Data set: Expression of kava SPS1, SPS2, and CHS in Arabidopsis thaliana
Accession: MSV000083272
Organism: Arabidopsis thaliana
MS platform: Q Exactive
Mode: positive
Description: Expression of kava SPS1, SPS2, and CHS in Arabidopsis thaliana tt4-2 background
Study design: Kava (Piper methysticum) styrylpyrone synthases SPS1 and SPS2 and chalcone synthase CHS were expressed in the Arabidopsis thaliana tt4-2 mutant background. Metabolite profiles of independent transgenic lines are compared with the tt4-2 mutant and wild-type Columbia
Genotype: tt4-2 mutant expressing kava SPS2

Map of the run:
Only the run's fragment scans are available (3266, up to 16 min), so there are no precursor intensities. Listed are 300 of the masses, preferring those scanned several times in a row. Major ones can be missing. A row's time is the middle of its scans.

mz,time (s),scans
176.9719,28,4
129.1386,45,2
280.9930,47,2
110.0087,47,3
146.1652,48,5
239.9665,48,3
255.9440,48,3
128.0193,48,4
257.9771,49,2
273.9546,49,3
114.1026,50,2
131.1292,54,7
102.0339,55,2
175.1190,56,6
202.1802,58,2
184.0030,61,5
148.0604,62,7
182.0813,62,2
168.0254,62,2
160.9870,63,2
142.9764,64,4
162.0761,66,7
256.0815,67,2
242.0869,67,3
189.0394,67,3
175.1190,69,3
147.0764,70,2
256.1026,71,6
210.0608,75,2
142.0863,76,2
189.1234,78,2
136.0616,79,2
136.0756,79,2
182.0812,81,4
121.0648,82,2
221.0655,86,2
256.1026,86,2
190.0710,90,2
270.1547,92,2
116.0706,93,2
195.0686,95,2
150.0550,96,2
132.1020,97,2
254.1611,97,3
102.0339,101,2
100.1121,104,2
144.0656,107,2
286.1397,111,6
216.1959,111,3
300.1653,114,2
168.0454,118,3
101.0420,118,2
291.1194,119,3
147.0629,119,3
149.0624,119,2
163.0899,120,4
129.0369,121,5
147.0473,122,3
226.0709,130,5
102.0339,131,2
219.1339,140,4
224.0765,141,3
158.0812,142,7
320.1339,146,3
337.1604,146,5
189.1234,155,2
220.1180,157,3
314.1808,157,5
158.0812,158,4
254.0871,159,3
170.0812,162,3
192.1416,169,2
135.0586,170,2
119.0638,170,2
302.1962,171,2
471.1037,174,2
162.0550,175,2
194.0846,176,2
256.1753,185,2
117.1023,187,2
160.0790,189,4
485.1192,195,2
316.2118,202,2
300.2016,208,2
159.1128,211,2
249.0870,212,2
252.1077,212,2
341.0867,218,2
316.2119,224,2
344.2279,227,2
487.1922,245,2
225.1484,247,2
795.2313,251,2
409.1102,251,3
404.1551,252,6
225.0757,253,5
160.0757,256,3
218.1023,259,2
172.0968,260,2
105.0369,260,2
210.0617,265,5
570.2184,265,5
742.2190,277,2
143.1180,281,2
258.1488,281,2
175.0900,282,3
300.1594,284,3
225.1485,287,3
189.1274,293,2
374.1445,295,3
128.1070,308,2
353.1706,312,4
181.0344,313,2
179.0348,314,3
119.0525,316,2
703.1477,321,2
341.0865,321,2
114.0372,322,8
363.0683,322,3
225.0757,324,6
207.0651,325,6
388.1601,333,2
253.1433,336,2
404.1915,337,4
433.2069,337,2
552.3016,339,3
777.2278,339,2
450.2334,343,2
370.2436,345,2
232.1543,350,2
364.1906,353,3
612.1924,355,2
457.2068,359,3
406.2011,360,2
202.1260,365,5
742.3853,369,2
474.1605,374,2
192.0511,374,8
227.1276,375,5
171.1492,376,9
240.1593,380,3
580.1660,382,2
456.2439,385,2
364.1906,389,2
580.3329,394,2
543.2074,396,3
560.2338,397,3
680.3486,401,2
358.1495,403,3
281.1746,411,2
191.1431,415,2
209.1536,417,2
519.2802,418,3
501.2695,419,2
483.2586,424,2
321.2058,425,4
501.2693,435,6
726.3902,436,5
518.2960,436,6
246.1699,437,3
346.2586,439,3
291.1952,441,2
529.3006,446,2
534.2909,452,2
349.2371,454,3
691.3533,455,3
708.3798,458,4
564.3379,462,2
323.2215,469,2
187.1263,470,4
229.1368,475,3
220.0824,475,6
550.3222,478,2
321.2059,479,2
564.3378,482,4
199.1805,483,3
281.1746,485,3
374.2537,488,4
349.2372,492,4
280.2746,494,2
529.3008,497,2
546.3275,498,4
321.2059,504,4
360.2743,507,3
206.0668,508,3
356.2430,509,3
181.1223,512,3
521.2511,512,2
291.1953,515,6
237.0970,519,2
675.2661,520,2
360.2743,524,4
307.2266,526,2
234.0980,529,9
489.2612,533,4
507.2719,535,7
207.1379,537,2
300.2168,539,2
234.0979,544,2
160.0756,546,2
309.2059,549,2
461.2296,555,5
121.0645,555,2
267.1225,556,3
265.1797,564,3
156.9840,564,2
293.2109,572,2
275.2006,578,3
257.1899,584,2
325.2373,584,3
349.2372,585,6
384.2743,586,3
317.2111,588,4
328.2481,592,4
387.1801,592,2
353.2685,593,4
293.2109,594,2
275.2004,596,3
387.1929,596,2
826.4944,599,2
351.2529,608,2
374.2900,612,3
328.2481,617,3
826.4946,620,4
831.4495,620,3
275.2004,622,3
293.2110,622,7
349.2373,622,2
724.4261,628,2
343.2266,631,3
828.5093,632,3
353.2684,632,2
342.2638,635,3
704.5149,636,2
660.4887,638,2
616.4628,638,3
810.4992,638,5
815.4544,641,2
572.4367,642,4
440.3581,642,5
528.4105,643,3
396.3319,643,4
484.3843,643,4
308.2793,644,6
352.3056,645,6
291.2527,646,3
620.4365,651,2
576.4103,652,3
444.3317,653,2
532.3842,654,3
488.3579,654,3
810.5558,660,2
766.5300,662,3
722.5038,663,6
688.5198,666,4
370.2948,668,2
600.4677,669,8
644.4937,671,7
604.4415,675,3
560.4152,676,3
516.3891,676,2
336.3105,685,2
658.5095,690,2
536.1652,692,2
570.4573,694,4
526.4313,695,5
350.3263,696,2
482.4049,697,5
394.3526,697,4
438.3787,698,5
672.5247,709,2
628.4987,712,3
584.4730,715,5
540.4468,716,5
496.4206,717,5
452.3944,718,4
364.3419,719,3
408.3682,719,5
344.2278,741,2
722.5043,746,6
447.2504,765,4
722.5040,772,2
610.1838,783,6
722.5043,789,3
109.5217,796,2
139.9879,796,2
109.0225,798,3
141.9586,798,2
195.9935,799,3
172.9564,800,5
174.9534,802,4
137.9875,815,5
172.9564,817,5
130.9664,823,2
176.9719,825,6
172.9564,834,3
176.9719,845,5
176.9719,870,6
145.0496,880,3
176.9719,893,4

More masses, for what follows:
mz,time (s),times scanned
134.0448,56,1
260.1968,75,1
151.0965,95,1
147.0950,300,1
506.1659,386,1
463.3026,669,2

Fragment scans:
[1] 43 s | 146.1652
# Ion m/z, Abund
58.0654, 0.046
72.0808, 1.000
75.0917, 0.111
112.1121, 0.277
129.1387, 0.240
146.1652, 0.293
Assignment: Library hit: spermidine; C7H19N3; [M+H]+; NCCCCNCCCN.
Fragment ions:
m/z 146.1652 precursor
m/z 129.1387 C7H17N2+ (NH3 lost)
m/z 75.0917 C3H11N2+ (C4H9N lost)
m/z 72.0808 C4H10N+ (piece *CCCCN)
m/z 58.0654 C3H8N+ (C4H12N2 lost)

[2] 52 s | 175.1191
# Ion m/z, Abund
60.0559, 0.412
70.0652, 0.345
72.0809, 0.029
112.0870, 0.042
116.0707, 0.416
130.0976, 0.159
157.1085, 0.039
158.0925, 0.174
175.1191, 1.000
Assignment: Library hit: Arginine; C6H14N4O2; [M+H]+; N=C(N)NCCCC(N)C(=O)O. A positional isomer or stereoisomer could give the same spectrum.
Fragment ions:
m/z 175.1191 precursor
m/z 158.0925 C6H12N3O2+ (NH3 lost)
m/z 157.1085 C6H13N4O+ (H2O lost)
m/z 130.0976 C5H12N3O+ (CH3NO lost)
m/z 116.0707 C5H10NO2+ (piece *CCCC(N)C(=O)O)
m/z 112.0870 C5H10N3+ (CH5NO2 lost)
m/z 72.0809 C4H10N+ (C2H5N3O2 lost)
m/z 70.0652 C4H8N+ (C2H7N3O2 lost)

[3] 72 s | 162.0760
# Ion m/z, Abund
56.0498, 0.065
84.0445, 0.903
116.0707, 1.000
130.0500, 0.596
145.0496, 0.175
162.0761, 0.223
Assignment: Neutral formula C6H11NO4 ([M+H]+); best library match Glutamic acid gamma methyl ester, SMILES COC(=O)CCC(N)C(=O)O.
Fragment ions:
m/z 162.0761 precursor
m/z 145.0496 C6H9O4+ (NH3 lost)
m/z 130.0500 C5H8NO3+ (CH4O lost)
m/z 116.0707 C5H10NO2+ (CH2O2 lost)
m/z 84.0445 C4H6NO+ (C2H6O3 lost)
m/z 56.0498 C3H6N+ (C3H6O4 lost)

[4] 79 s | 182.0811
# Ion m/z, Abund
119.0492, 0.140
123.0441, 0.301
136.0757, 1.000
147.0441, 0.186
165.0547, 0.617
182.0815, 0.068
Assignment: [M+H]+, C9H11NO3, NC(Cc1ccc(O)cc1)C(=O)O, Tyrosine [level 2].
Fragment ions:
m/z 182.0815 precursor
m/z 165.0547 C9H9O3+ (NH3 lost)
m/z 147.0441 C9H7O2+ (H2O + NH3 lost)
m/z 136.0757 C8H10NO+ (CH2O2 lost)
m/z 123.0441 C7H7O2+ (C2H5NO lost)
m/z 119.0492 C8H7O+ (CH5NO2 lost)

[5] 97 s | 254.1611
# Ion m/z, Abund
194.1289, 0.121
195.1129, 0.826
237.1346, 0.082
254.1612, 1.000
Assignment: Tentatively Verpacamide A, NC(N)=NCCCC1NC(=O)C2CCCN2C1=O or a related isomer (C11H19N5O2, [M+H]+). Estimated probability 0.60.
Fragment ions:
m/z 254.1612 precursor
m/z 237.1346 C11H17N4O2+ (NH3 lost)
m/z 195.1129 C10H15N2O2+ (CH5N3 lost)
m/z 194.1289 C10H16N3O+ (CH4N2O lost)

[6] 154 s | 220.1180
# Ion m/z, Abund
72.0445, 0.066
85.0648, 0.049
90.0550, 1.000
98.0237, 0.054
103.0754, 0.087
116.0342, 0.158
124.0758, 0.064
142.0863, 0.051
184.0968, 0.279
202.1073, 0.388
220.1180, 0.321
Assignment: C9H17NO5, seen as [M+H]+. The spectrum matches pantothenic acid, C(CC(=O)O)NC(=O)C(O)C(C)(C)CO (MSI level 2).
Fragment ions:
m/z 220.1180 precursor
m/z 202.1073 C9H16NO4+ (H2O lost)
m/z 184.0968 C9H14NO3+ (2 H2O lost)
m/z 142.0863 C7H12NO2+ (C2H6O3 lost)
m/z 124.0758 C7H10NO+
m/z 116.0342 C4H6NO3+ (piece *C(=O)NCCC(=O)O)
m/z 103.0754 C5H11O2+ (piece *C(O)C(C)(C)CO)
m/z 98.0237 C4H4NO2+
m/z 90.0550 C3H8NO2+ (C6H10O3 lost)
m/z 85.0648 C5H9O+ (C4H9NO4 lost)
m/z 72.0445 C3H6NO+ (C6H12O4 lost)

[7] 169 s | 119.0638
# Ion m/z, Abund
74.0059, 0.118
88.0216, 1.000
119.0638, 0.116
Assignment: Tentatively 1,1,3-Trimethyl-2-thiourea, CNC(=S)N(C)C (C4H10N2S, [M+H]+). Estimated probability 0.60.
Possible structures for C4H10N2S [M+H]+ (probability):
1,1,3-Trimethyl-2-thiourea, CNC(=S)N(C)C (0.60)
none of these (0.40)
Fragment ions:
m/z 119.0638 precursor
m/z 88.0216 C3H6NS+ (CH5N lost)
m/z 74.0059 C2H4NS+ (C2H7N lost)

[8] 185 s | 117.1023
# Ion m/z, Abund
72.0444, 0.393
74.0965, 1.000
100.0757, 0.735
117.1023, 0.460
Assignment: [M+H]+ of C5H12N2O, probably 1,1-diethylurea, CCN(CC)C(N)=O. Estimated probability 0.75.
Possible structures for C5H12N2O [M+H]+ (probability):
1,1-diethylurea, CCN(CC)C(N)=O (0.75)
none of these (0.25)
Fragment ions:
m/z 117.1023 precursor
m/z 100.0757 C5H10NO+ (NH3 lost)
m/z 74.0965 C4H12N+ (HNCO lost)
m/z 72.0444 C3H6NO+ (C2H7N lost)

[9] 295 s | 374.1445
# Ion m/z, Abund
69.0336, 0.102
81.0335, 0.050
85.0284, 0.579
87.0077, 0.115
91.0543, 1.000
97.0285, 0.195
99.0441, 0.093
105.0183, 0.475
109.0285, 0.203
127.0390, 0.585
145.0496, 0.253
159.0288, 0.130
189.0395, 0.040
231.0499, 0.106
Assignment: Tentatively O=C(O)CC(=O)OCC1OC(OCc2ccccc2)C(O)C(O)C1O or a related isomer (C16H20O9, [M+NH4]+). Estimated probability 0.56.
Fragment ions:
m/z 231.0499 C9H11O7+ (C7H13NO2 lost)
m/z 189.0395 C7H9O6+ (C9H15NO3 lost)
m/z 159.0288 C6H7O5+
m/z 145.0496 C6H9O4+
m/z 127.0390 C6H7O3+
m/z 109.0285 C6H5O2+
m/z 105.0183 C3H5O4+
m/z 99.0441 C5H7O2+
m/z 97.0285 C5H5O2+
m/z 91.0543 C7H7+
m/z 87.0077 C3H3O3+
m/z 85.0284 C4H5O2+
m/z 81.0335 C5H5O+
m/z 69.0336 C4H5O+

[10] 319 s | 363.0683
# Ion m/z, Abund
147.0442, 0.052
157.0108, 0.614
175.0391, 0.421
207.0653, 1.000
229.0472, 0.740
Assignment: [M+Na]+ of C15H16O9, probably Sinapoyl malate, COc1cc(C=CC(=O)OC(CC(=O)O)C(=O)O)cc(OC)c1O. Estimated probability 0.83.
Possible structures for C15H16O9 [M+Na]+ (probability):
Sinapoyl malate, COc1cc(C=CC(=O)OC(CC(=O)O)C(=O)O)cc(OC)c1O (0.83)
none of these (0.17)
Fragment ions:
m/z 229.0472 C11H10NaO4+ (C4H6O5 lost)
m/z 207.0653 C11H11O4+ (piece *C(=O)C=Cc1cc(OC)c(O)c(OC)c1)
m/z 175.0391 C10H7O3+ (C5H9NaO6 lost)
m/z 157.0108 C4H6NaO5+
m/z 147.0442 C9H7O2+ coumaroyl acylium

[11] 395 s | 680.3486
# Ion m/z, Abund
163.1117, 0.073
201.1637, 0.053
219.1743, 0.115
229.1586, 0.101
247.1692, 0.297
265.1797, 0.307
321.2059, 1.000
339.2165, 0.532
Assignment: Tentatively CCC=CCC1C(=O)C=CC1CCCCCC(=O)OCC(O)COC1OC(COC2OC(CO)C(O)C(O)C2O)C(O)C(O)C1O or a related isomer (C31H50O15, [M+NH4]+). Estimated probability 0.51.
Possible structures for C31H50O15 [M+NH4]+ (probability):
CCC=CCC1C(=O)C=CC1CCCCCC(=O)OCC(O)COC1OC(COC2OC(CO)C(O)C(O)C2O)C(O)C(O)C1O (0.38)
none of these (0.62)
Fragment ions:
m/z 339.2165 C19H31O5+
m/z 321.2059 C19H29O4+
m/z 265.1797 C16H25O3+
m/z 247.1692 C16H23O2+
m/z 229.1586 C16H21O+
m/z 219.1743 C15H23O+
m/z 201.1637 C15H21+
m/z 163.1117 C11H15O+

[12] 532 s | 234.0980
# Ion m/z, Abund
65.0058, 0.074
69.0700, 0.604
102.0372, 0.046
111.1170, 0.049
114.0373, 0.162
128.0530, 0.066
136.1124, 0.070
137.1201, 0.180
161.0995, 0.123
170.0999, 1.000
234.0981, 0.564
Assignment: Formula C10H19NOS2, ion [M+H]+. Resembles 1-isothiocyanato-8-methanesulfinyloctane (CS(=O)CCCCCCCCN=C=S) but not peak for peak; possibly an isomer.
Fragment ions:
m/z 234.0981 precursor
m/z 170.0999 C9H16NS+ (CH4OS lost)
m/z 161.0995 C8H17OS+ (C2H3NS lost)
m/z 136.1124 C9H14N+
m/z 128.0530 C6H10NS+ (C4H10OS lost)
m/z 114.0373 C5H8NS+ (C5H12OS lost)

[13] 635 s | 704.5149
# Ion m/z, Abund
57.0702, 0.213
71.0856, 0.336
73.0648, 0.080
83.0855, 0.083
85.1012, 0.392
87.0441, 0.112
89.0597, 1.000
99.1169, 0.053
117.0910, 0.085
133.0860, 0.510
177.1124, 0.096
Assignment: Tentatively CCCCCCCCCCOCCOCCOCCOCCOCCOCCOCCOCCOCCOCCOCCOCCO or a related isomer (C34H70O13, [M+NH4]+). Estimated probability 0.58. Class: Organooxygen compounds.
Fragment ions:
m/z 177.1124 C8H17O4+
m/z 133.0860 C6H13O3+
m/z 117.0910 C6H13O2+
m/z 99.1169 C7H15+
m/z 89.0597 C4H9O2+
m/z 87.0441 C4H7O2+
m/z 85.1012 C6H13+
m/z 83.0855 C6H11+
m/z 73.0648 C4H9O+
m/z 71.0856 C5H11+
m/z 57.0702 C4H9+

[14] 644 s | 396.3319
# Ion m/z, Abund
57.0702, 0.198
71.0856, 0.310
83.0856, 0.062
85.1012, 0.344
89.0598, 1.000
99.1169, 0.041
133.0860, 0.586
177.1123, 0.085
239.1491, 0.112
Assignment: Tentatively 2-[2-[2-[2-(2-decoxyethoxy)ethoxy]ethoxy]ethoxy]ethanol, CCCCCCCCCCOCCOCCOCCOCCOCCO or a related isomer (C20H42O6, [M+NH4]+). Estimated probability 0.53.
Fragment ions:
m/z 239.1491 C10H23O6+ (C10H23N lost)
m/z 177.1123 C8H17O4+
m/z 133.0860 C6H13O3+
m/z 99.1169 C7H15+
m/z 89.0598 C4H9O2+
m/z 85.1012 C6H13+
m/z 83.0856 C6H11+
m/z 71.0856 C5H11+
m/z 57.0702 C4H9+

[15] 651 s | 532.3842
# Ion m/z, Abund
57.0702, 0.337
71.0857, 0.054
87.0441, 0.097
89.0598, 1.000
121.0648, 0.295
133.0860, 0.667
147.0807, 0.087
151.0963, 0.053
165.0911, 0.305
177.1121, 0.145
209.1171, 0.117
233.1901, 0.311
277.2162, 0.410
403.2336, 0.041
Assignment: [M+NH4]+ of C28H50O8, probably CC(C)(C)CC(C)(C)c1ccc(OCCOCCOCCOCCOCCOCCOCCO)cc1. Estimated probability 0.78.
Possible structures for C28H50O8 [M+NH4]+ (probability):
CC(C)(C)CC(C)(C)c1ccc(OCCOCCOCCOCCOCCOCCOCCO)cc1 (0.78)
none of these (0.22)
Fragment ions:
m/z 403.2336 C20H35O8+ (piece *c1ccc(OCCOCCOCCOCCOCCOCCOCCO)cc1)
m/z 277.2162 C18H29O2+ (piece *CCOCCOc1ccc(C(C)(C)CC(C)(C)C)cc1)
m/z 233.1901 C16H25O+ (piece *CCOc1ccc(C(C)(C)CC(C)(C)C)cc1)
m/z 209.1171 C12H17O3+
m/z 165.0911 C10H13O2+
m/z 151.0963 C6H15O4+ (piece *OCCOCCOCCO)
m/z 147.0807 C10H11O+
m/z 121.0648 C8H9O+
m/z 87.0441 C4H7O2+
m/z 71.0857 C5H11+ (piece *CC(C)(C)C)
m/z 57.0702 C4H9+ (piece *C(C)(C)C)

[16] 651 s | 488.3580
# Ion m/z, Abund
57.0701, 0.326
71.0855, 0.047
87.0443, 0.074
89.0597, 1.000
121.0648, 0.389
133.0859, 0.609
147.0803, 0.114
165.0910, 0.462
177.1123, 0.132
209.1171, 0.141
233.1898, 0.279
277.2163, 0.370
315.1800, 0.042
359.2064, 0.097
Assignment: [M+NH4]+ of C26H46O7, probably CC(C)(C)CC(C)(C)c1ccc(OCCOCCOCCOCCOCCOCCO)cc1. Estimated probability 0.77. Class: Benzene and substituted derivatives.
Possible structures for C26H46O7 [M+NH4]+ (probability):
CC(C)(C)CC(C)(C)c1ccc(OCCOCCOCCOCCOCCOCCO)cc1 (0.77)
none of these (0.23)
Fragment ions:
m/z 359.2064 C18H31O7+ (piece *c1ccc(OCCOCCOCCOCCOCCOCCO)cc1)
m/z 315.1800 C16H27O6+ (C10H23NO lost)
m/z 233.1898 C16H25O+ (piece *CCOc1ccc(C(C)(C)CC(C)(C)C)cc1)
m/z 209.1171 C12H17O3+
m/z 165.0910 C10H13O2+
m/z 147.0803 C10H11O+
m/z 121.0648 C8H9O+
m/z 87.0443 C4H7O2+
m/z 71.0855 C5H11+ (piece *CC(C)(C)C)
m/z 57.0701 C4H9+ (piece *C(C)(C)C)

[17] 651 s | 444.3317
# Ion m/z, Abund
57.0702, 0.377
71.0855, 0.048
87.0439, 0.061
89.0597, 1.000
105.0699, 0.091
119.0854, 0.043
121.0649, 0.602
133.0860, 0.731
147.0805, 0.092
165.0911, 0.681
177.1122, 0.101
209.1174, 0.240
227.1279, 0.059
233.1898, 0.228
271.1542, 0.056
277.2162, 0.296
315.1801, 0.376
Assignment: [M+NH4]+ of C24H42O6, probably CC(C)(C)CC(C)(C)c1ccc(OCCOCCOCCOCCOCCO)cc1. Estimated probability 0.76.
Possible structures for C24H42O6 [M+NH4]+ (probability):
CC(C)(C)CC(C)(C)c1ccc(OCCOCCOCCOCCOCCO)cc1 (0.76)
none of these (0.24)
Fragment ions:
m/z 315.1801 C16H27O6+ (piece *c1ccc(OCCOCCOCCOCCOCCO)cc1)
m/z 271.1542 C14H23O5+ (C10H23NO lost)
m/z 233.1898 C16H25O+ (piece *CCOc1ccc(C(C)(C)CC(C)(C)C)cc1)
m/z 227.1279 C12H19O4+
m/z 209.1174 C12H17O3+
m/z 165.0911 C10H13O2+
m/z 147.0805 C10H11O+
m/z 121.0649 C8H9O+
m/z 119.0854 C9H11+
m/z 105.0699 C8H9+
m/z 87.0439 C4H7O2+
m/z 71.0855 C5H11+ (piece *CC(C)(C)C)
m/z 57.0702 C4H9+ (piece *C(C)(C)C)

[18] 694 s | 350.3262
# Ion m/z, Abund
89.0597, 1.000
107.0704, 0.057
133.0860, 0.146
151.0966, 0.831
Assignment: Tentatively 2-[2-(2-tridecoxyethoxy)ethoxy]ethanol, CCCCCCCCCCCCCOCCOCCOCCO or a related isomer (C19H40O4, [M+NH4]+). Estimated probability 0.50. Class: Organooxygen compounds.
Fragment ions:
m/z 151.0966 C6H15O4+ (C13H29N lost)
m/z 107.0704 C4H11O3+

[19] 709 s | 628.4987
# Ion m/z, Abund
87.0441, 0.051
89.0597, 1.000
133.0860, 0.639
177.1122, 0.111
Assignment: Tentatively CCCCCCCCCCCCCCOCCOCCOCCOCCOCCOCCOCCOCCOCCO or a related isomer (C32H66O10, [M+NH4]+). Estimated probability 0.66. Class: Organooxygen compounds.
Fragment ions:
m/z 177.1122 C8H17O4+
m/z 133.0860 C6H13O3+
m/z 89.0597 C4H9O2+
m/z 87.0441 C4H7O2+

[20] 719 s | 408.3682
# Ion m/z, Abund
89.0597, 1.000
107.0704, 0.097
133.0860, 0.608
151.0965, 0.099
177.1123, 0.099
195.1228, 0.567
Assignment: Tentatively 2-[2-[2-(2-tetradecoxyethoxy)ethoxy]ethoxy]ethanol, CCCCCCCCCCCCCCOCCOCCOCCOCCO or a related isomer (C22H46O5, [M+NH4]+). Estimated probability 0.65.
Fragment ions:
m/z 195.1228 C8H19O5+
m/z 151.0965 C6H15O4+
m/z 107.0704 C4H11O3+

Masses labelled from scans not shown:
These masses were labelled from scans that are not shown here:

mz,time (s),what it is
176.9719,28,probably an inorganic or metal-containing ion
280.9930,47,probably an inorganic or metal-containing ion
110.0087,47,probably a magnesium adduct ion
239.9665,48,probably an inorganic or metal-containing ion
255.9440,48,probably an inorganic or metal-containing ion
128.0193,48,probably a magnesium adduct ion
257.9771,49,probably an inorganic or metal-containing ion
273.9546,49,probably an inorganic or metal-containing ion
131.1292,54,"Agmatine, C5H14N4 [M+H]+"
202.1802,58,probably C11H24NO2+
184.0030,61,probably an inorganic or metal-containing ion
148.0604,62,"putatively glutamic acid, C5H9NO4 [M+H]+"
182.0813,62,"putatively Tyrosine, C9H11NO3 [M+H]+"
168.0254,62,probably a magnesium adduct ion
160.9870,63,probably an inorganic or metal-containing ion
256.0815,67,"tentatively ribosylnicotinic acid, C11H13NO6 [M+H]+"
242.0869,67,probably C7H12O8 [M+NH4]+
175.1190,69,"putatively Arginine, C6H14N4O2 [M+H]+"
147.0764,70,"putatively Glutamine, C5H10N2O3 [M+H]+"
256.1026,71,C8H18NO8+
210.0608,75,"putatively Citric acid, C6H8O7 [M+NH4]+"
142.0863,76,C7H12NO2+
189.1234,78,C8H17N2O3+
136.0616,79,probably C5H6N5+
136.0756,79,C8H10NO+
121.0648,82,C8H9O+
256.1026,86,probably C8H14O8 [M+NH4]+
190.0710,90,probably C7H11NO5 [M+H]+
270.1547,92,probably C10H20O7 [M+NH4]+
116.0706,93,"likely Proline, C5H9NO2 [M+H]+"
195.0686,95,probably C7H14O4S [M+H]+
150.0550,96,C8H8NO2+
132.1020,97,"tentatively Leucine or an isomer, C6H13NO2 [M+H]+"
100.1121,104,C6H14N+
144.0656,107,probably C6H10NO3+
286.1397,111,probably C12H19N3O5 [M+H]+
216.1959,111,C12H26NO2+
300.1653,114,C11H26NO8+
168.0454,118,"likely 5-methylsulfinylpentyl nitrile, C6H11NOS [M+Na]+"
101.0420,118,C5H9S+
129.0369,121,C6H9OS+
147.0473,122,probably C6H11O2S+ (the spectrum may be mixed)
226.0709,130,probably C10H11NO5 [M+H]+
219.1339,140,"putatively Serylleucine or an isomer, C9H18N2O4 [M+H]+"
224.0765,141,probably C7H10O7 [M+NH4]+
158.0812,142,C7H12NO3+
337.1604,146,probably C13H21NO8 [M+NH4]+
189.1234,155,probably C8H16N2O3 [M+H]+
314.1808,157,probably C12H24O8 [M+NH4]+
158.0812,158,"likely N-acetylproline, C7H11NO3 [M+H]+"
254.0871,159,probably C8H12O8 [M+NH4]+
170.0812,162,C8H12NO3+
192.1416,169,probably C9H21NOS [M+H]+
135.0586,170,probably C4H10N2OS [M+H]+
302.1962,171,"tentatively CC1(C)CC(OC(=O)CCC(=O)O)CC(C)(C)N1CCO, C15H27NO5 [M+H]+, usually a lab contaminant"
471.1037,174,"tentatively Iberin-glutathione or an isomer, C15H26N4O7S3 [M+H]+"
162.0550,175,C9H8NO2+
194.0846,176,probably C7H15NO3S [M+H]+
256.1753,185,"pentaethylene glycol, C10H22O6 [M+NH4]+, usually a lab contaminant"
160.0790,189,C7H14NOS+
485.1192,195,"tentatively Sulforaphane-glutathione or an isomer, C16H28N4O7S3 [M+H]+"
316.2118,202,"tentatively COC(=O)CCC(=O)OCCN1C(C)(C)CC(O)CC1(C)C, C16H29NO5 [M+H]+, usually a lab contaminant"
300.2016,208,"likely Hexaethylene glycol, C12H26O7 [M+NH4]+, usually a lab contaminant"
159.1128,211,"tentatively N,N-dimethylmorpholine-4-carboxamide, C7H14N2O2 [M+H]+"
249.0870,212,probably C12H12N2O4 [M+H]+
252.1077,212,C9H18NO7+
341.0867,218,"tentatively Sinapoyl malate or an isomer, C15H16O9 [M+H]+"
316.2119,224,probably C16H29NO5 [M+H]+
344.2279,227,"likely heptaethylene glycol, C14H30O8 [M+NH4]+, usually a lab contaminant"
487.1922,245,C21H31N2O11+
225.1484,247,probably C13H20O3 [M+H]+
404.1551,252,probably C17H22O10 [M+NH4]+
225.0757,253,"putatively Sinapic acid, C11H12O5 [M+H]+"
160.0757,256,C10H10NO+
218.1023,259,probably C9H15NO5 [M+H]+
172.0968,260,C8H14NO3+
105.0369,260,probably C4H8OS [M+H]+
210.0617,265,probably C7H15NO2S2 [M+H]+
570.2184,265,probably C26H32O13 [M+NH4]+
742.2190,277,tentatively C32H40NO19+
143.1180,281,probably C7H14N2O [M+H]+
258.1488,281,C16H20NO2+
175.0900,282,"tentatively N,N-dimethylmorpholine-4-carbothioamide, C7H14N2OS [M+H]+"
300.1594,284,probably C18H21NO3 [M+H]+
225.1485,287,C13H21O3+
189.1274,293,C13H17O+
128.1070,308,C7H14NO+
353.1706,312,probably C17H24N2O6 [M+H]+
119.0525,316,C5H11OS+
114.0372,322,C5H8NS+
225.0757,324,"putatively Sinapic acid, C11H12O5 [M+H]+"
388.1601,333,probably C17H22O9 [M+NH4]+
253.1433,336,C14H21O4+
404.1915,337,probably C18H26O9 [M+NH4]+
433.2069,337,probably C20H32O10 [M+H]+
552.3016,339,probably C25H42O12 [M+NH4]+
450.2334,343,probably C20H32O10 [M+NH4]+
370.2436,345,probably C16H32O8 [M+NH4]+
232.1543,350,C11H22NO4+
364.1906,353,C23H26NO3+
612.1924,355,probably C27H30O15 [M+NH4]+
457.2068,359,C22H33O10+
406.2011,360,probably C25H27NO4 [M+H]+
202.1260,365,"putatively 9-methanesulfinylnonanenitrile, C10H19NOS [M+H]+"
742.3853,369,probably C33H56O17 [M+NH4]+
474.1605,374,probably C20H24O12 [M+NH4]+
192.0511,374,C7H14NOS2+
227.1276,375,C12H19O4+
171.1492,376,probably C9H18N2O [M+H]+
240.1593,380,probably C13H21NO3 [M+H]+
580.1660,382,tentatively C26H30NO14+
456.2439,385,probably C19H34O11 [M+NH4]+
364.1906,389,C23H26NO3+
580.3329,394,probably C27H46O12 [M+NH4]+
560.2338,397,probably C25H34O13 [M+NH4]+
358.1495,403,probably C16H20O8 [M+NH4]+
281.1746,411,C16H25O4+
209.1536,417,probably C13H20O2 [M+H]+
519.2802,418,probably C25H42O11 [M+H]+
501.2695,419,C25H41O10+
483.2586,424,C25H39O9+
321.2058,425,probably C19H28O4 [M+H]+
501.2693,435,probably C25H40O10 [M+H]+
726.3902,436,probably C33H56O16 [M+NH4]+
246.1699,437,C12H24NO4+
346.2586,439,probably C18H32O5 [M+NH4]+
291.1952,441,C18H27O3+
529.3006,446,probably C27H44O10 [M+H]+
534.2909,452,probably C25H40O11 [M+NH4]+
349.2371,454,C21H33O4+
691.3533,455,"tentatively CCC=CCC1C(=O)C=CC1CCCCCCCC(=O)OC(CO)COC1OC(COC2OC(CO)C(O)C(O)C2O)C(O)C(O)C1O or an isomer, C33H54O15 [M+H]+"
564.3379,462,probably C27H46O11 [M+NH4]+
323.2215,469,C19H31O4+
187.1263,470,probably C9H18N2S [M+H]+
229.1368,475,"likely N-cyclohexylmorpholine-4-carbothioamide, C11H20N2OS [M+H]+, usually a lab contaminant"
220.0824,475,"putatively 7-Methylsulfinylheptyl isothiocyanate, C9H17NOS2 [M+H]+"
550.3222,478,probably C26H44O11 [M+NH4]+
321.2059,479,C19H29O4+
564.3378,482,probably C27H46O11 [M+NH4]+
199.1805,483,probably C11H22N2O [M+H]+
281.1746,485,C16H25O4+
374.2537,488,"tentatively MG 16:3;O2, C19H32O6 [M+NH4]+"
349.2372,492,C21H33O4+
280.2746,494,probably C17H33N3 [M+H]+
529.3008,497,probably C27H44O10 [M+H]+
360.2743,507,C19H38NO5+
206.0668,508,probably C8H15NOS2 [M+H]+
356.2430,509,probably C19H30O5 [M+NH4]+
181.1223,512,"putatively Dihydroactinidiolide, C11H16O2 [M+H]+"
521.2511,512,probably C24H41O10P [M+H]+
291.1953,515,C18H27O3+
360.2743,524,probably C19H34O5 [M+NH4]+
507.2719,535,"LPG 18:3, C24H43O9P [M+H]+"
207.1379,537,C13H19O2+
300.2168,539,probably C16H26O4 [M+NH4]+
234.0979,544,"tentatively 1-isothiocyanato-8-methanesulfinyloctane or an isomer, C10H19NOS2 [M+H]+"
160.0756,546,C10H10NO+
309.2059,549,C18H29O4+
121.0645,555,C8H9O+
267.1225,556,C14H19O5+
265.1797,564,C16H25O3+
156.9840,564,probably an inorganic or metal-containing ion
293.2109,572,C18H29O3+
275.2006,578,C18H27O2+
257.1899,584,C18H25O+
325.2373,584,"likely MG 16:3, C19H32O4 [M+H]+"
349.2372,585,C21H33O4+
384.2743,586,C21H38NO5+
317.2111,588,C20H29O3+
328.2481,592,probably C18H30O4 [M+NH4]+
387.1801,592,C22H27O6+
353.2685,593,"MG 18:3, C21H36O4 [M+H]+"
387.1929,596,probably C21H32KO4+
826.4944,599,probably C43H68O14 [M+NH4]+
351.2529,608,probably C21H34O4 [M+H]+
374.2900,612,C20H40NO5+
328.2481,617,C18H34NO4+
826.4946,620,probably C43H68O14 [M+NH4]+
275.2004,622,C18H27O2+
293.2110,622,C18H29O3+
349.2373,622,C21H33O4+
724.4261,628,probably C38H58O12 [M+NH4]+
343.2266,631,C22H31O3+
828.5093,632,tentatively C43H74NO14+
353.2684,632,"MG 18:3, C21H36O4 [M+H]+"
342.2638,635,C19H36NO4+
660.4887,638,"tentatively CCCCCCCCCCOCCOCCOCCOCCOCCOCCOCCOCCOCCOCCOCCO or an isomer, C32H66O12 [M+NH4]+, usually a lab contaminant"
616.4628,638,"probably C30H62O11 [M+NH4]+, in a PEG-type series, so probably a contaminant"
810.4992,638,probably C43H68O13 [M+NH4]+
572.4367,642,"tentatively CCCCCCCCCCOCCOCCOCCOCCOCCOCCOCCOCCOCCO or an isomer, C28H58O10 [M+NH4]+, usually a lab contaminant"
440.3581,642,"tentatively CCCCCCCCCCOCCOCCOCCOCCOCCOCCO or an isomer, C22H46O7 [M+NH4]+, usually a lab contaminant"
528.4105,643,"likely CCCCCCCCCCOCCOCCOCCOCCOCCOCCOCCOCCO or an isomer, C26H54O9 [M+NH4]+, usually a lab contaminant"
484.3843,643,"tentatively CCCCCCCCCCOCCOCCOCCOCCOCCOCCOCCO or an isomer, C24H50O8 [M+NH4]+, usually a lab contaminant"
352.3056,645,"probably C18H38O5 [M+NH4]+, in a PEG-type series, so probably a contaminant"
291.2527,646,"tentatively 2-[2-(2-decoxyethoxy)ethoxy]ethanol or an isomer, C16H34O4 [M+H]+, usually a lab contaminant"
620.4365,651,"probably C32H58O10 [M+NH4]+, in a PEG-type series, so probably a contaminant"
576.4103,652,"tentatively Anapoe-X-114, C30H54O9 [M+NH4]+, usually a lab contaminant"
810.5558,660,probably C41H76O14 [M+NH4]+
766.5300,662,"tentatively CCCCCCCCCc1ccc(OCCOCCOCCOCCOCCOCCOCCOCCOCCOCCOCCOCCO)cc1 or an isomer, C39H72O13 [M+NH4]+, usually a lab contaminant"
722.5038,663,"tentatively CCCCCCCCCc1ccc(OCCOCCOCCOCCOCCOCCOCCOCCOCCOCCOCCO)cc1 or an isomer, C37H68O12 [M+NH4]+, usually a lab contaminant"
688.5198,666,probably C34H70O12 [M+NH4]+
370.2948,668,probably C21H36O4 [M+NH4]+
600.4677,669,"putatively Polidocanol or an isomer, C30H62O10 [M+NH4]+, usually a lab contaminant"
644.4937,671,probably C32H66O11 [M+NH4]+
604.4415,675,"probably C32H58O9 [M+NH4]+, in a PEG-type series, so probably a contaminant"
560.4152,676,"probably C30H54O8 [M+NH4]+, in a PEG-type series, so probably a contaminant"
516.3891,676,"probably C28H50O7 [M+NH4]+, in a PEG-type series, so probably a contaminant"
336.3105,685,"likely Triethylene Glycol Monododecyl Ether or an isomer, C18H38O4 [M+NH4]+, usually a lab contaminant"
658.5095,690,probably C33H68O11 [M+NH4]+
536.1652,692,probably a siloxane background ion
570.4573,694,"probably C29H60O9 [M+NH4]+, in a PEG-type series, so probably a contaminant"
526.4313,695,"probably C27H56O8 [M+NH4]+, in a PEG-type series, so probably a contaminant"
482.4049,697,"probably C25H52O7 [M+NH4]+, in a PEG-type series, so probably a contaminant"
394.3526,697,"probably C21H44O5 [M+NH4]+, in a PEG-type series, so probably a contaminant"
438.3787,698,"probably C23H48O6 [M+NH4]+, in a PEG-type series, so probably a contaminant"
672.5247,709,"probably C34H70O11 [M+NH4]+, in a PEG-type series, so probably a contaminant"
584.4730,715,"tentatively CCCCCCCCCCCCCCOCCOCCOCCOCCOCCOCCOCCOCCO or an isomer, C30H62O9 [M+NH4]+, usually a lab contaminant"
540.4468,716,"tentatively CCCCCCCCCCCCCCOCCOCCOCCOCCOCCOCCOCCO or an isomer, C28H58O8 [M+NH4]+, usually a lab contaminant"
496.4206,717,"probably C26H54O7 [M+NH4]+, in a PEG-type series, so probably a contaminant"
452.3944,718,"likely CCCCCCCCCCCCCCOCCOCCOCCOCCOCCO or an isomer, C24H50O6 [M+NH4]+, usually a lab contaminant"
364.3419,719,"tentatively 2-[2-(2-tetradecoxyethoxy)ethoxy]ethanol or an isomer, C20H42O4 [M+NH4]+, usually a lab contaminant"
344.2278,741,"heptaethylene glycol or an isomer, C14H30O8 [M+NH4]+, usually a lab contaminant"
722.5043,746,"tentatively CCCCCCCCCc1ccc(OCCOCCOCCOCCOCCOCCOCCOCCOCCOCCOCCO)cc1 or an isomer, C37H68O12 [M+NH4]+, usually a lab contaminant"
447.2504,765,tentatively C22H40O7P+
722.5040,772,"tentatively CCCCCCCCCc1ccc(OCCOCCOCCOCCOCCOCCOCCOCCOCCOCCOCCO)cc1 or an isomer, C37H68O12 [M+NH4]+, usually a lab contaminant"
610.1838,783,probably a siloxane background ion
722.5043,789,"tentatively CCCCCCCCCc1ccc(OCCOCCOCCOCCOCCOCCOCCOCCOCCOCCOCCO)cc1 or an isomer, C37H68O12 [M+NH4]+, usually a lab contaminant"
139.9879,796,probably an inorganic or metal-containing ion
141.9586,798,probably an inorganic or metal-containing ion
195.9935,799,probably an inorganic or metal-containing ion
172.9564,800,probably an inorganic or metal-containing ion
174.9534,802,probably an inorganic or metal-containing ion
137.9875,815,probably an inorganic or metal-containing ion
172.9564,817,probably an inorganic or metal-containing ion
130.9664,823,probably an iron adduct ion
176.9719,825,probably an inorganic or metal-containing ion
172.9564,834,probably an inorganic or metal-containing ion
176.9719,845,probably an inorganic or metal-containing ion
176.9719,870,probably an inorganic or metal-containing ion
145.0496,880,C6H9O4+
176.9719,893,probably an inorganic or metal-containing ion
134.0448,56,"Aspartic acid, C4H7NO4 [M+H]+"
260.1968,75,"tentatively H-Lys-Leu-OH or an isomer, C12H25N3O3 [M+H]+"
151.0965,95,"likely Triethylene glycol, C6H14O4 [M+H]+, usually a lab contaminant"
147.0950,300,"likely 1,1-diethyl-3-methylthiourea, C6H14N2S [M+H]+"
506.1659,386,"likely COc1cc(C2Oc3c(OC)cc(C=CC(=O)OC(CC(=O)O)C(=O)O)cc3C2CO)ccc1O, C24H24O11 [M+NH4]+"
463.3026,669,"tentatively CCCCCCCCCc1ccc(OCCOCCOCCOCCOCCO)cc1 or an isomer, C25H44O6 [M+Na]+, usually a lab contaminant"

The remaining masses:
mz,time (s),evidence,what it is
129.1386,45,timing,probably [M+H-NH3]+ of the molecule that gives 146.1652 (putatively spermidine)
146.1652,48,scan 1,"putatively spermidine, C7H19N3 [M+H]+"
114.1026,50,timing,probably [M+H-NH3]+ of the molecule that gives 131.1292 (Agmatine)
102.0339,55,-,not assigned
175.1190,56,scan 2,"putatively Arginine, C6H14N4O2 [M+H]+"
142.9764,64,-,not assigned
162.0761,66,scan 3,"putatively Glutamic acid gamma methyl ester, C6H11NO4 [M+H]+"
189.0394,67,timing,probably [M+H-2H2O]+ of the molecule that gives 242.0869 (C7H12O8)
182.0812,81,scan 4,"putatively Tyrosine, C9H11NO3 [M+H]+"
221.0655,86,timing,probably [M+H-H2O]+ of the molecule that gives 256.1026 (C8H14O8)
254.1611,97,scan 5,"tentatively Verpacamide A or an isomer, C11H19N5O2 [M+H]+"
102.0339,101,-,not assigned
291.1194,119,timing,probably [2M+H]+ of the molecule that gives 168.0454 (likely 5-methylsulfinylpentyl nitrile)
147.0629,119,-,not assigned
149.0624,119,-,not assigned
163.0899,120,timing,probably [M+NH4]+ of the molecule that gives 168.0454 (likely 5-methylsulfinylpentyl nitrile)
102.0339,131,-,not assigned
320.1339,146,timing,probably [M+H]+ of the molecule that gives 337.1604 (C13H21NO8)
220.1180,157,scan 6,"putatively pantothenic acid, C9H17NO5 [M+H]+"
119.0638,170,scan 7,"tentatively 1,1,3-Trimethyl-2-thiourea, C4H10N2S [M+H]+"
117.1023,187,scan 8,"likely 1,1-diethylurea, C5H12N2O [M+H]+, usually a lab contaminant"
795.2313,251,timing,probably [2M+Na]+ of the molecule that gives 404.1551 (C17H22O10)
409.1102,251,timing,probably [M+Na]+ of the molecule that gives 404.1551 (C17H22O10)
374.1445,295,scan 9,"tentatively O=C(O)CC(=O)OCC1OC(OCc2ccccc2)C(O)C(O)C1O or an isomer, C16H20O9 [M+NH4]+"
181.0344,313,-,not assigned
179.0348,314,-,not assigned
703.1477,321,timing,probably [2M+Na]+ of the molecule that gives 363.0683 (likely Sinapoyl malate)
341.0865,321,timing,probably [M+H]+ of the molecule that gives 363.0683 (likely Sinapoyl malate)
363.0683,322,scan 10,"likely Sinapoyl malate, C15H16O9 [M+Na]+"
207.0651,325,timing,probably [M+H-H2O]+ of the molecule that gives 225.0757 (putatively Sinapic acid)
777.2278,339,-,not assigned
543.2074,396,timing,probably [M+H]+ of the molecule that gives 560.2338 (C25H34O13)
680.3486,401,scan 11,"tentatively CCC=CCC1C(=O)C=CC1CCCCCC(=O)OCC(O)COC1OC(COC2OC(CO)C(O)C(O)C2O)C(O)C(O)C1O or an isomer, C31H50O15 [M+NH4]+"
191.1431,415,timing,probably [M+H-H2O]+ of the molecule that gives 209.1536 (C13H20O2)
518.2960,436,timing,probably [M+NH4]+ of the molecule that gives 501.2693 (C25H40O10)
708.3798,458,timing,probably [M+NH4]+ of the molecule that gives 691.3533 (C33H54O15)
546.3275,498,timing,probably [M+NH4]+ of the molecule that gives 529.3008 (C27H44O10)
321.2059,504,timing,probably [M+H-H2O]+ of the molecule that gives 356.2430 (C19H30O5)
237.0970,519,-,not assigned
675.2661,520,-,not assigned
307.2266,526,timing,probably [M+H-2H2O]+ of the molecule that gives 360.2743 (C19H34O5)
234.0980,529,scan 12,"tentatively 1-isothiocyanato-8-methanesulfinyloctane or an isomer, C10H19NOS2 [M+H]+"
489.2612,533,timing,probably [M+H-H2O]+ of the molecule that gives 507.2719 (LPG 18:3)
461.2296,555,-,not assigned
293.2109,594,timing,probably [M+H-H2O]+ of the molecule that gives 328.2481 (C18H30O4)
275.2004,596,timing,probably [M+H-2H2O]+ of the molecule that gives 328.2481 (C18H30O4)
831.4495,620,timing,probably [M+Na]+ of the molecule that gives 826.4946 (C43H68O14)
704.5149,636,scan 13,"tentatively CCCCCCCCCCOCCOCCOCCOCCOCCOCCOCCOCCOCCOCCOCCOCCO or an isomer, C34H70O13 [M+NH4]+, usually a lab contaminant"
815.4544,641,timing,probably [M+Na]+ of the molecule that gives 810.4992 (C43H68O13)
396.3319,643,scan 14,"tentatively 2-[2-[2-[2-(2-decoxyethoxy)ethoxy]ethoxy]ethoxy]ethanol or an isomer, C20H42O6 [M+NH4]+, usually a lab contaminant"
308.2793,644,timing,"probably [M+NH4]+ of the molecule that gives 291.2527 (tentatively 2-[2-(2-decoxyethoxy)ethoxy]ethanol or an isomer), usually a lab contaminant"
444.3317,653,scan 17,"likely CC(C)(C)CC(C)(C)c1ccc(OCCOCCOCCOCCOCCO)cc1, C24H42O6 [M+NH4]+, usually a lab contaminant"
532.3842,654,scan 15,"likely CC(C)(C)CC(C)(C)c1ccc(OCCOCCOCCOCCOCCOCCOCCO)cc1, C28H50O8 [M+NH4]+, usually a lab contaminant"
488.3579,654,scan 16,"likely CC(C)(C)CC(C)(C)c1ccc(OCCOCCOCCOCCOCCOCCO)cc1, C26H46O7 [M+NH4]+, usually a lab contaminant"
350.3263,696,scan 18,"tentatively 2-[2-(2-tridecoxyethoxy)ethoxy]ethanol or an isomer, C19H40O4 [M+NH4]+, usually a lab contaminant"
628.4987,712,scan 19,"tentatively CCCCCCCCCCCCCCOCCOCCOCCOCCOCCOCCOCCOCCOCCO or an isomer, C32H66O10 [M+NH4]+, usually a lab contaminant"
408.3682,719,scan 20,"tentatively 2-[2-[2-(2-tetradecoxyethoxy)ethoxy]ethoxy]ethanol or an isomer, C22H46O5 [M+NH4]+, usually a lab contaminant"
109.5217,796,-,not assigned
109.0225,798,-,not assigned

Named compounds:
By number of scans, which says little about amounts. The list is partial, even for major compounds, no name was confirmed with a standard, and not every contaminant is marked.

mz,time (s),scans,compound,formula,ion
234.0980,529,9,tentatively 1-isothiocyanato-8-methanesulfinyloctane or an isomer,C10H19NOS2,[M+H]+
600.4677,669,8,"putatively Polidocanol or an isomer, usually a lab contaminant",C30H62O10,[M+NH4]+
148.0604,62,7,putatively glutamic acid,C5H9NO4,[M+H]+
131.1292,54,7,Agmatine,C5H14N4,[M+H]+
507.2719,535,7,LPG 18:3,C24H43O9P,[M+H]+
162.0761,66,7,putatively Glutamic acid gamma methyl ester,C6H11NO4,[M+H]+
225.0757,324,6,putatively Sinapic acid,C11H12O5,[M+H]+
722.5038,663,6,"tentatively CCCCCCCCCc1ccc(OCCOCCOCCOCCOCCOCCOCCOCCOCCOCCOCCO)cc1 or an isomer, usually a lab contaminant",C37H68O12,[M+NH4]+
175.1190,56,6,putatively Arginine,C6H14N4O2,[M+H]+
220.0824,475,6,putatively 7-Methylsulfinylheptyl isothiocyanate,C9H17NOS2,[M+H]+
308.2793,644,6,"tentatively 2-[2-(2-decoxyethoxy)ethoxy]ethanol or an isomer, usually a lab contaminant",C16H34O4,probably [M+NH4]+
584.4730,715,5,"tentatively CCCCCCCCCCCCCCOCCOCCOCCOCCOCCOCCOCCOCCO or an isomer, usually a lab contaminant",C30H62O9,[M+NH4]+
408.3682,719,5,"tentatively 2-[2-[2-(2-tetradecoxyethoxy)ethoxy]ethoxy]ethanol or an isomer, usually a lab contaminant",C22H46O5,[M+NH4]+
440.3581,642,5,"tentatively CCCCCCCCCCOCCOCCOCCOCCOCCOCCO or an isomer, usually a lab contaminant",C22H46O7,[M+NH4]+
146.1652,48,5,putatively spermidine,C7H19N3,[M+H]+
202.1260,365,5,putatively 9-methanesulfinylnonanenitrile,C10H19NOS,[M+H]+
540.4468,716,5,"tentatively CCCCCCCCCCCCCCOCCOCCOCCOCCOCCOCCOCCO or an isomer, usually a lab contaminant",C28H58O8,[M+NH4]+
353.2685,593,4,MG 18:3,C21H36O4,[M+H]+
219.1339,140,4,putatively Serylleucine or an isomer,C9H18N2O4,[M+H]+
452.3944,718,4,"likely CCCCCCCCCCCCCCOCCOCCOCCOCCOCCO or an isomer, usually a lab contaminant",C24H50O6,[M+NH4]+
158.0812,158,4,likely N-acetylproline,C7H11NO3,[M+H]+
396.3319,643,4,"tentatively 2-[2-[2-[2-(2-decoxyethoxy)ethoxy]ethoxy]ethoxy]ethanol or an isomer, usually a lab contaminant",C20H42O6,[M+NH4]+
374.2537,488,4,tentatively MG 16:3;O2,C19H32O6,[M+NH4]+
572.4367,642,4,"tentatively CCCCCCCCCCOCCOCCOCCOCCOCCOCCOCCOCCOCCO or an isomer, usually a lab contaminant",C28H58O10,[M+NH4]+
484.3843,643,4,"tentatively CCCCCCCCCCOCCOCCOCCOCCOCCOCCOCCO or an isomer, usually a lab contaminant",C24H50O8,[M+NH4]+
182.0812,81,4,putatively Tyrosine,C9H11NO3,[M+H]+
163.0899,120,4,likely 5-methylsulfinylpentyl nitrile,C6H11NOS,probably [M+NH4]+
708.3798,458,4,tentatively CCC=CCC1C(=O)C=CC1CCCCCCCC(=O)OC(CO)COC1OC(COC2OC(CO)C(O)C(O)C2O)C(O)C(O)C1O or an isomer,C33H54O15,probably [M+NH4]+
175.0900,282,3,"tentatively N,N-dimethylmorpholine-4-carbothioamide",C7H14N2OS,[M+H]+
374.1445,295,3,tentatively O=C(O)CC(=O)OCC1OC(OCc2ccccc2)C(O)C(O)C1O or an isomer,C16H20O9,[M+NH4]+
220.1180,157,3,putatively pantothenic acid,C9H17NO5,[M+H]+
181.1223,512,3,putatively Dihydroactinidiolide,C11H16O2,[M+H]+
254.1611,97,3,tentatively Verpacamide A or an isomer,C11H19N5O2,[M+H]+
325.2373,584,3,likely MG 16:3,C19H32O4,[M+H]+
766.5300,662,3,"tentatively CCCCCCCCCc1ccc(OCCOCCOCCOCCOCCOCCOCCOCCOCCOCCOCCOCCO)cc1 or an isomer, usually a lab contaminant",C39H72O13,[M+NH4]+
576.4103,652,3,"tentatively Anapoe-X-114, usually a lab contaminant",C30H54O9,[M+NH4]+
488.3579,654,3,"likely CC(C)(C)CC(C)(C)c1ccc(OCCOCCOCCOCCOCCOCCO)cc1, usually a lab contaminant",C26H46O7,[M+NH4]+
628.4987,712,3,"tentatively CCCCCCCCCCCCCCOCCOCCOCCOCCOCCOCCOCCOCCOCCO or an isomer, usually a lab contaminant",C32H66O10,[M+NH4]+
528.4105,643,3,"likely CCCCCCCCCCOCCOCCOCCOCCOCCOCCOCCOCCO or an isomer, usually a lab contaminant",C26H54O9,[M+NH4]+
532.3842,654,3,"likely CC(C)(C)CC(C)(C)c1ccc(OCCOCCOCCOCCOCCOCCOCCO)cc1, usually a lab contaminant",C28H50O8,[M+NH4]+
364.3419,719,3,"tentatively 2-[2-(2-tetradecoxyethoxy)ethoxy]ethanol or an isomer, usually a lab contaminant",C20H42O4,[M+NH4]+
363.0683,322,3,likely Sinapoyl malate,C15H16O9,[M+Na]+
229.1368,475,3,"likely N-cyclohexylmorpholine-4-carbothioamide, usually a lab contaminant",C11H20N2OS,[M+H]+
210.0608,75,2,putatively Citric acid,C6H8O7,[M+NH4]+
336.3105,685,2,"likely Triethylene Glycol Monododecyl Ether or an isomer, usually a lab contaminant",C18H38O4,[M+NH4]+
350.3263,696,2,"tentatively 2-[2-(2-tridecoxyethoxy)ethoxy]ethanol or an isomer, usually a lab contaminant",C19H40O4,[M+NH4]+
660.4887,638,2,"tentatively CCCCCCCCCCOCCOCCOCCOCCOCCOCCOCCOCCOCCOCCOCCO or an isomer, usually a lab contaminant",C32H66O12,[M+NH4]+
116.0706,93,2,likely Proline,C5H9NO2,[M+H]+
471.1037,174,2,tentatively Iberin-glutathione or an isomer,C15H26N4O7S3,[M+H]+
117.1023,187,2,"likely 1,1-diethylurea, usually a lab contaminant",C5H12N2O,[M+H]+
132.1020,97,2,tentatively Leucine or an isomer,C6H13NO2,[M+H]+
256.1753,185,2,"pentaethylene glycol, usually a lab contaminant",C10H22O6,[M+NH4]+
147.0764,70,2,putatively Glutamine,C5H10N2O3,[M+H]+
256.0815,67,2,tentatively ribosylnicotinic acid,C11H13NO6,[M+H]+
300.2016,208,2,"likely Hexaethylene glycol, usually a lab contaminant",C12H26O7,[M+NH4]+
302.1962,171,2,"tentatively CC1(C)CC(OC(=O)CCC(=O)O)CC(C)(C)N1CCO, usually a lab contaminant",C15H27NO5,[M+H]+
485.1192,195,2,tentatively Sulforaphane-glutathione or an isomer,C16H28N4O7S3,[M+H]+
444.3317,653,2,"likely CC(C)(C)CC(C)(C)c1ccc(OCCOCCOCCOCCOCCO)cc1, usually a lab contaminant",C24H42O6,[M+NH4]+
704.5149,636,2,"tentatively CCCCCCCCCCOCCOCCOCCOCCOCCOCCOCCOCCOCCOCCOCCOCCO or an isomer, usually a lab contaminant",C34H70O13,[M+NH4]+
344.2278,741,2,"heptaethylene glycol or an isomer, usually a lab contaminant",C14H30O8,[M+NH4]+
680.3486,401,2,tentatively CCC=CCC1C(=O)C=CC1CCCCCC(=O)OCC(O)COC1OC(COC2OC(CO)C(O)C(O)C2O)C(O)C(O)C1O or an isomer,C31H50O15,[M+NH4]+
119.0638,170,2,"tentatively 1,1,3-Trimethyl-2-thiourea",C4H10N2S,[M+H]+
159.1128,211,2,"tentatively N,N-dimethylmorpholine-4-carboxamide",C7H14N2O2,[M+H]+
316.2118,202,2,"tentatively COC(=O)CCC(=O)OCCN1C(C)(C)CC(O)CC1(C)C, usually a lab contaminant",C16H29NO5,[M+H]+
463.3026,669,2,"tentatively CCCCCCCCCc1ccc(OCCOCCOCCOCCOCCO)cc1 or an isomer, usually a lab contaminant",C25H44O6,[M+Na]+
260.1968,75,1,tentatively H-Lys-Leu-OH or an isomer,C12H25N3O3,[M+H]+
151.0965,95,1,"likely Triethylene glycol, usually a lab contaminant",C6H14O4,[M+H]+
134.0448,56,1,Aspartic acid,C4H7NO4,[M+H]+
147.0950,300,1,"likely 1,1-diethyl-3-methylthiourea",C6H14N2S,[M+H]+
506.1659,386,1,likely COc1cc(C2Oc3c(OC)cc(C=CC(=O)OC(CC(=O)O)C(=O)O)cc3C2CO)ccc1O,C24H24O11,[M+NH4]+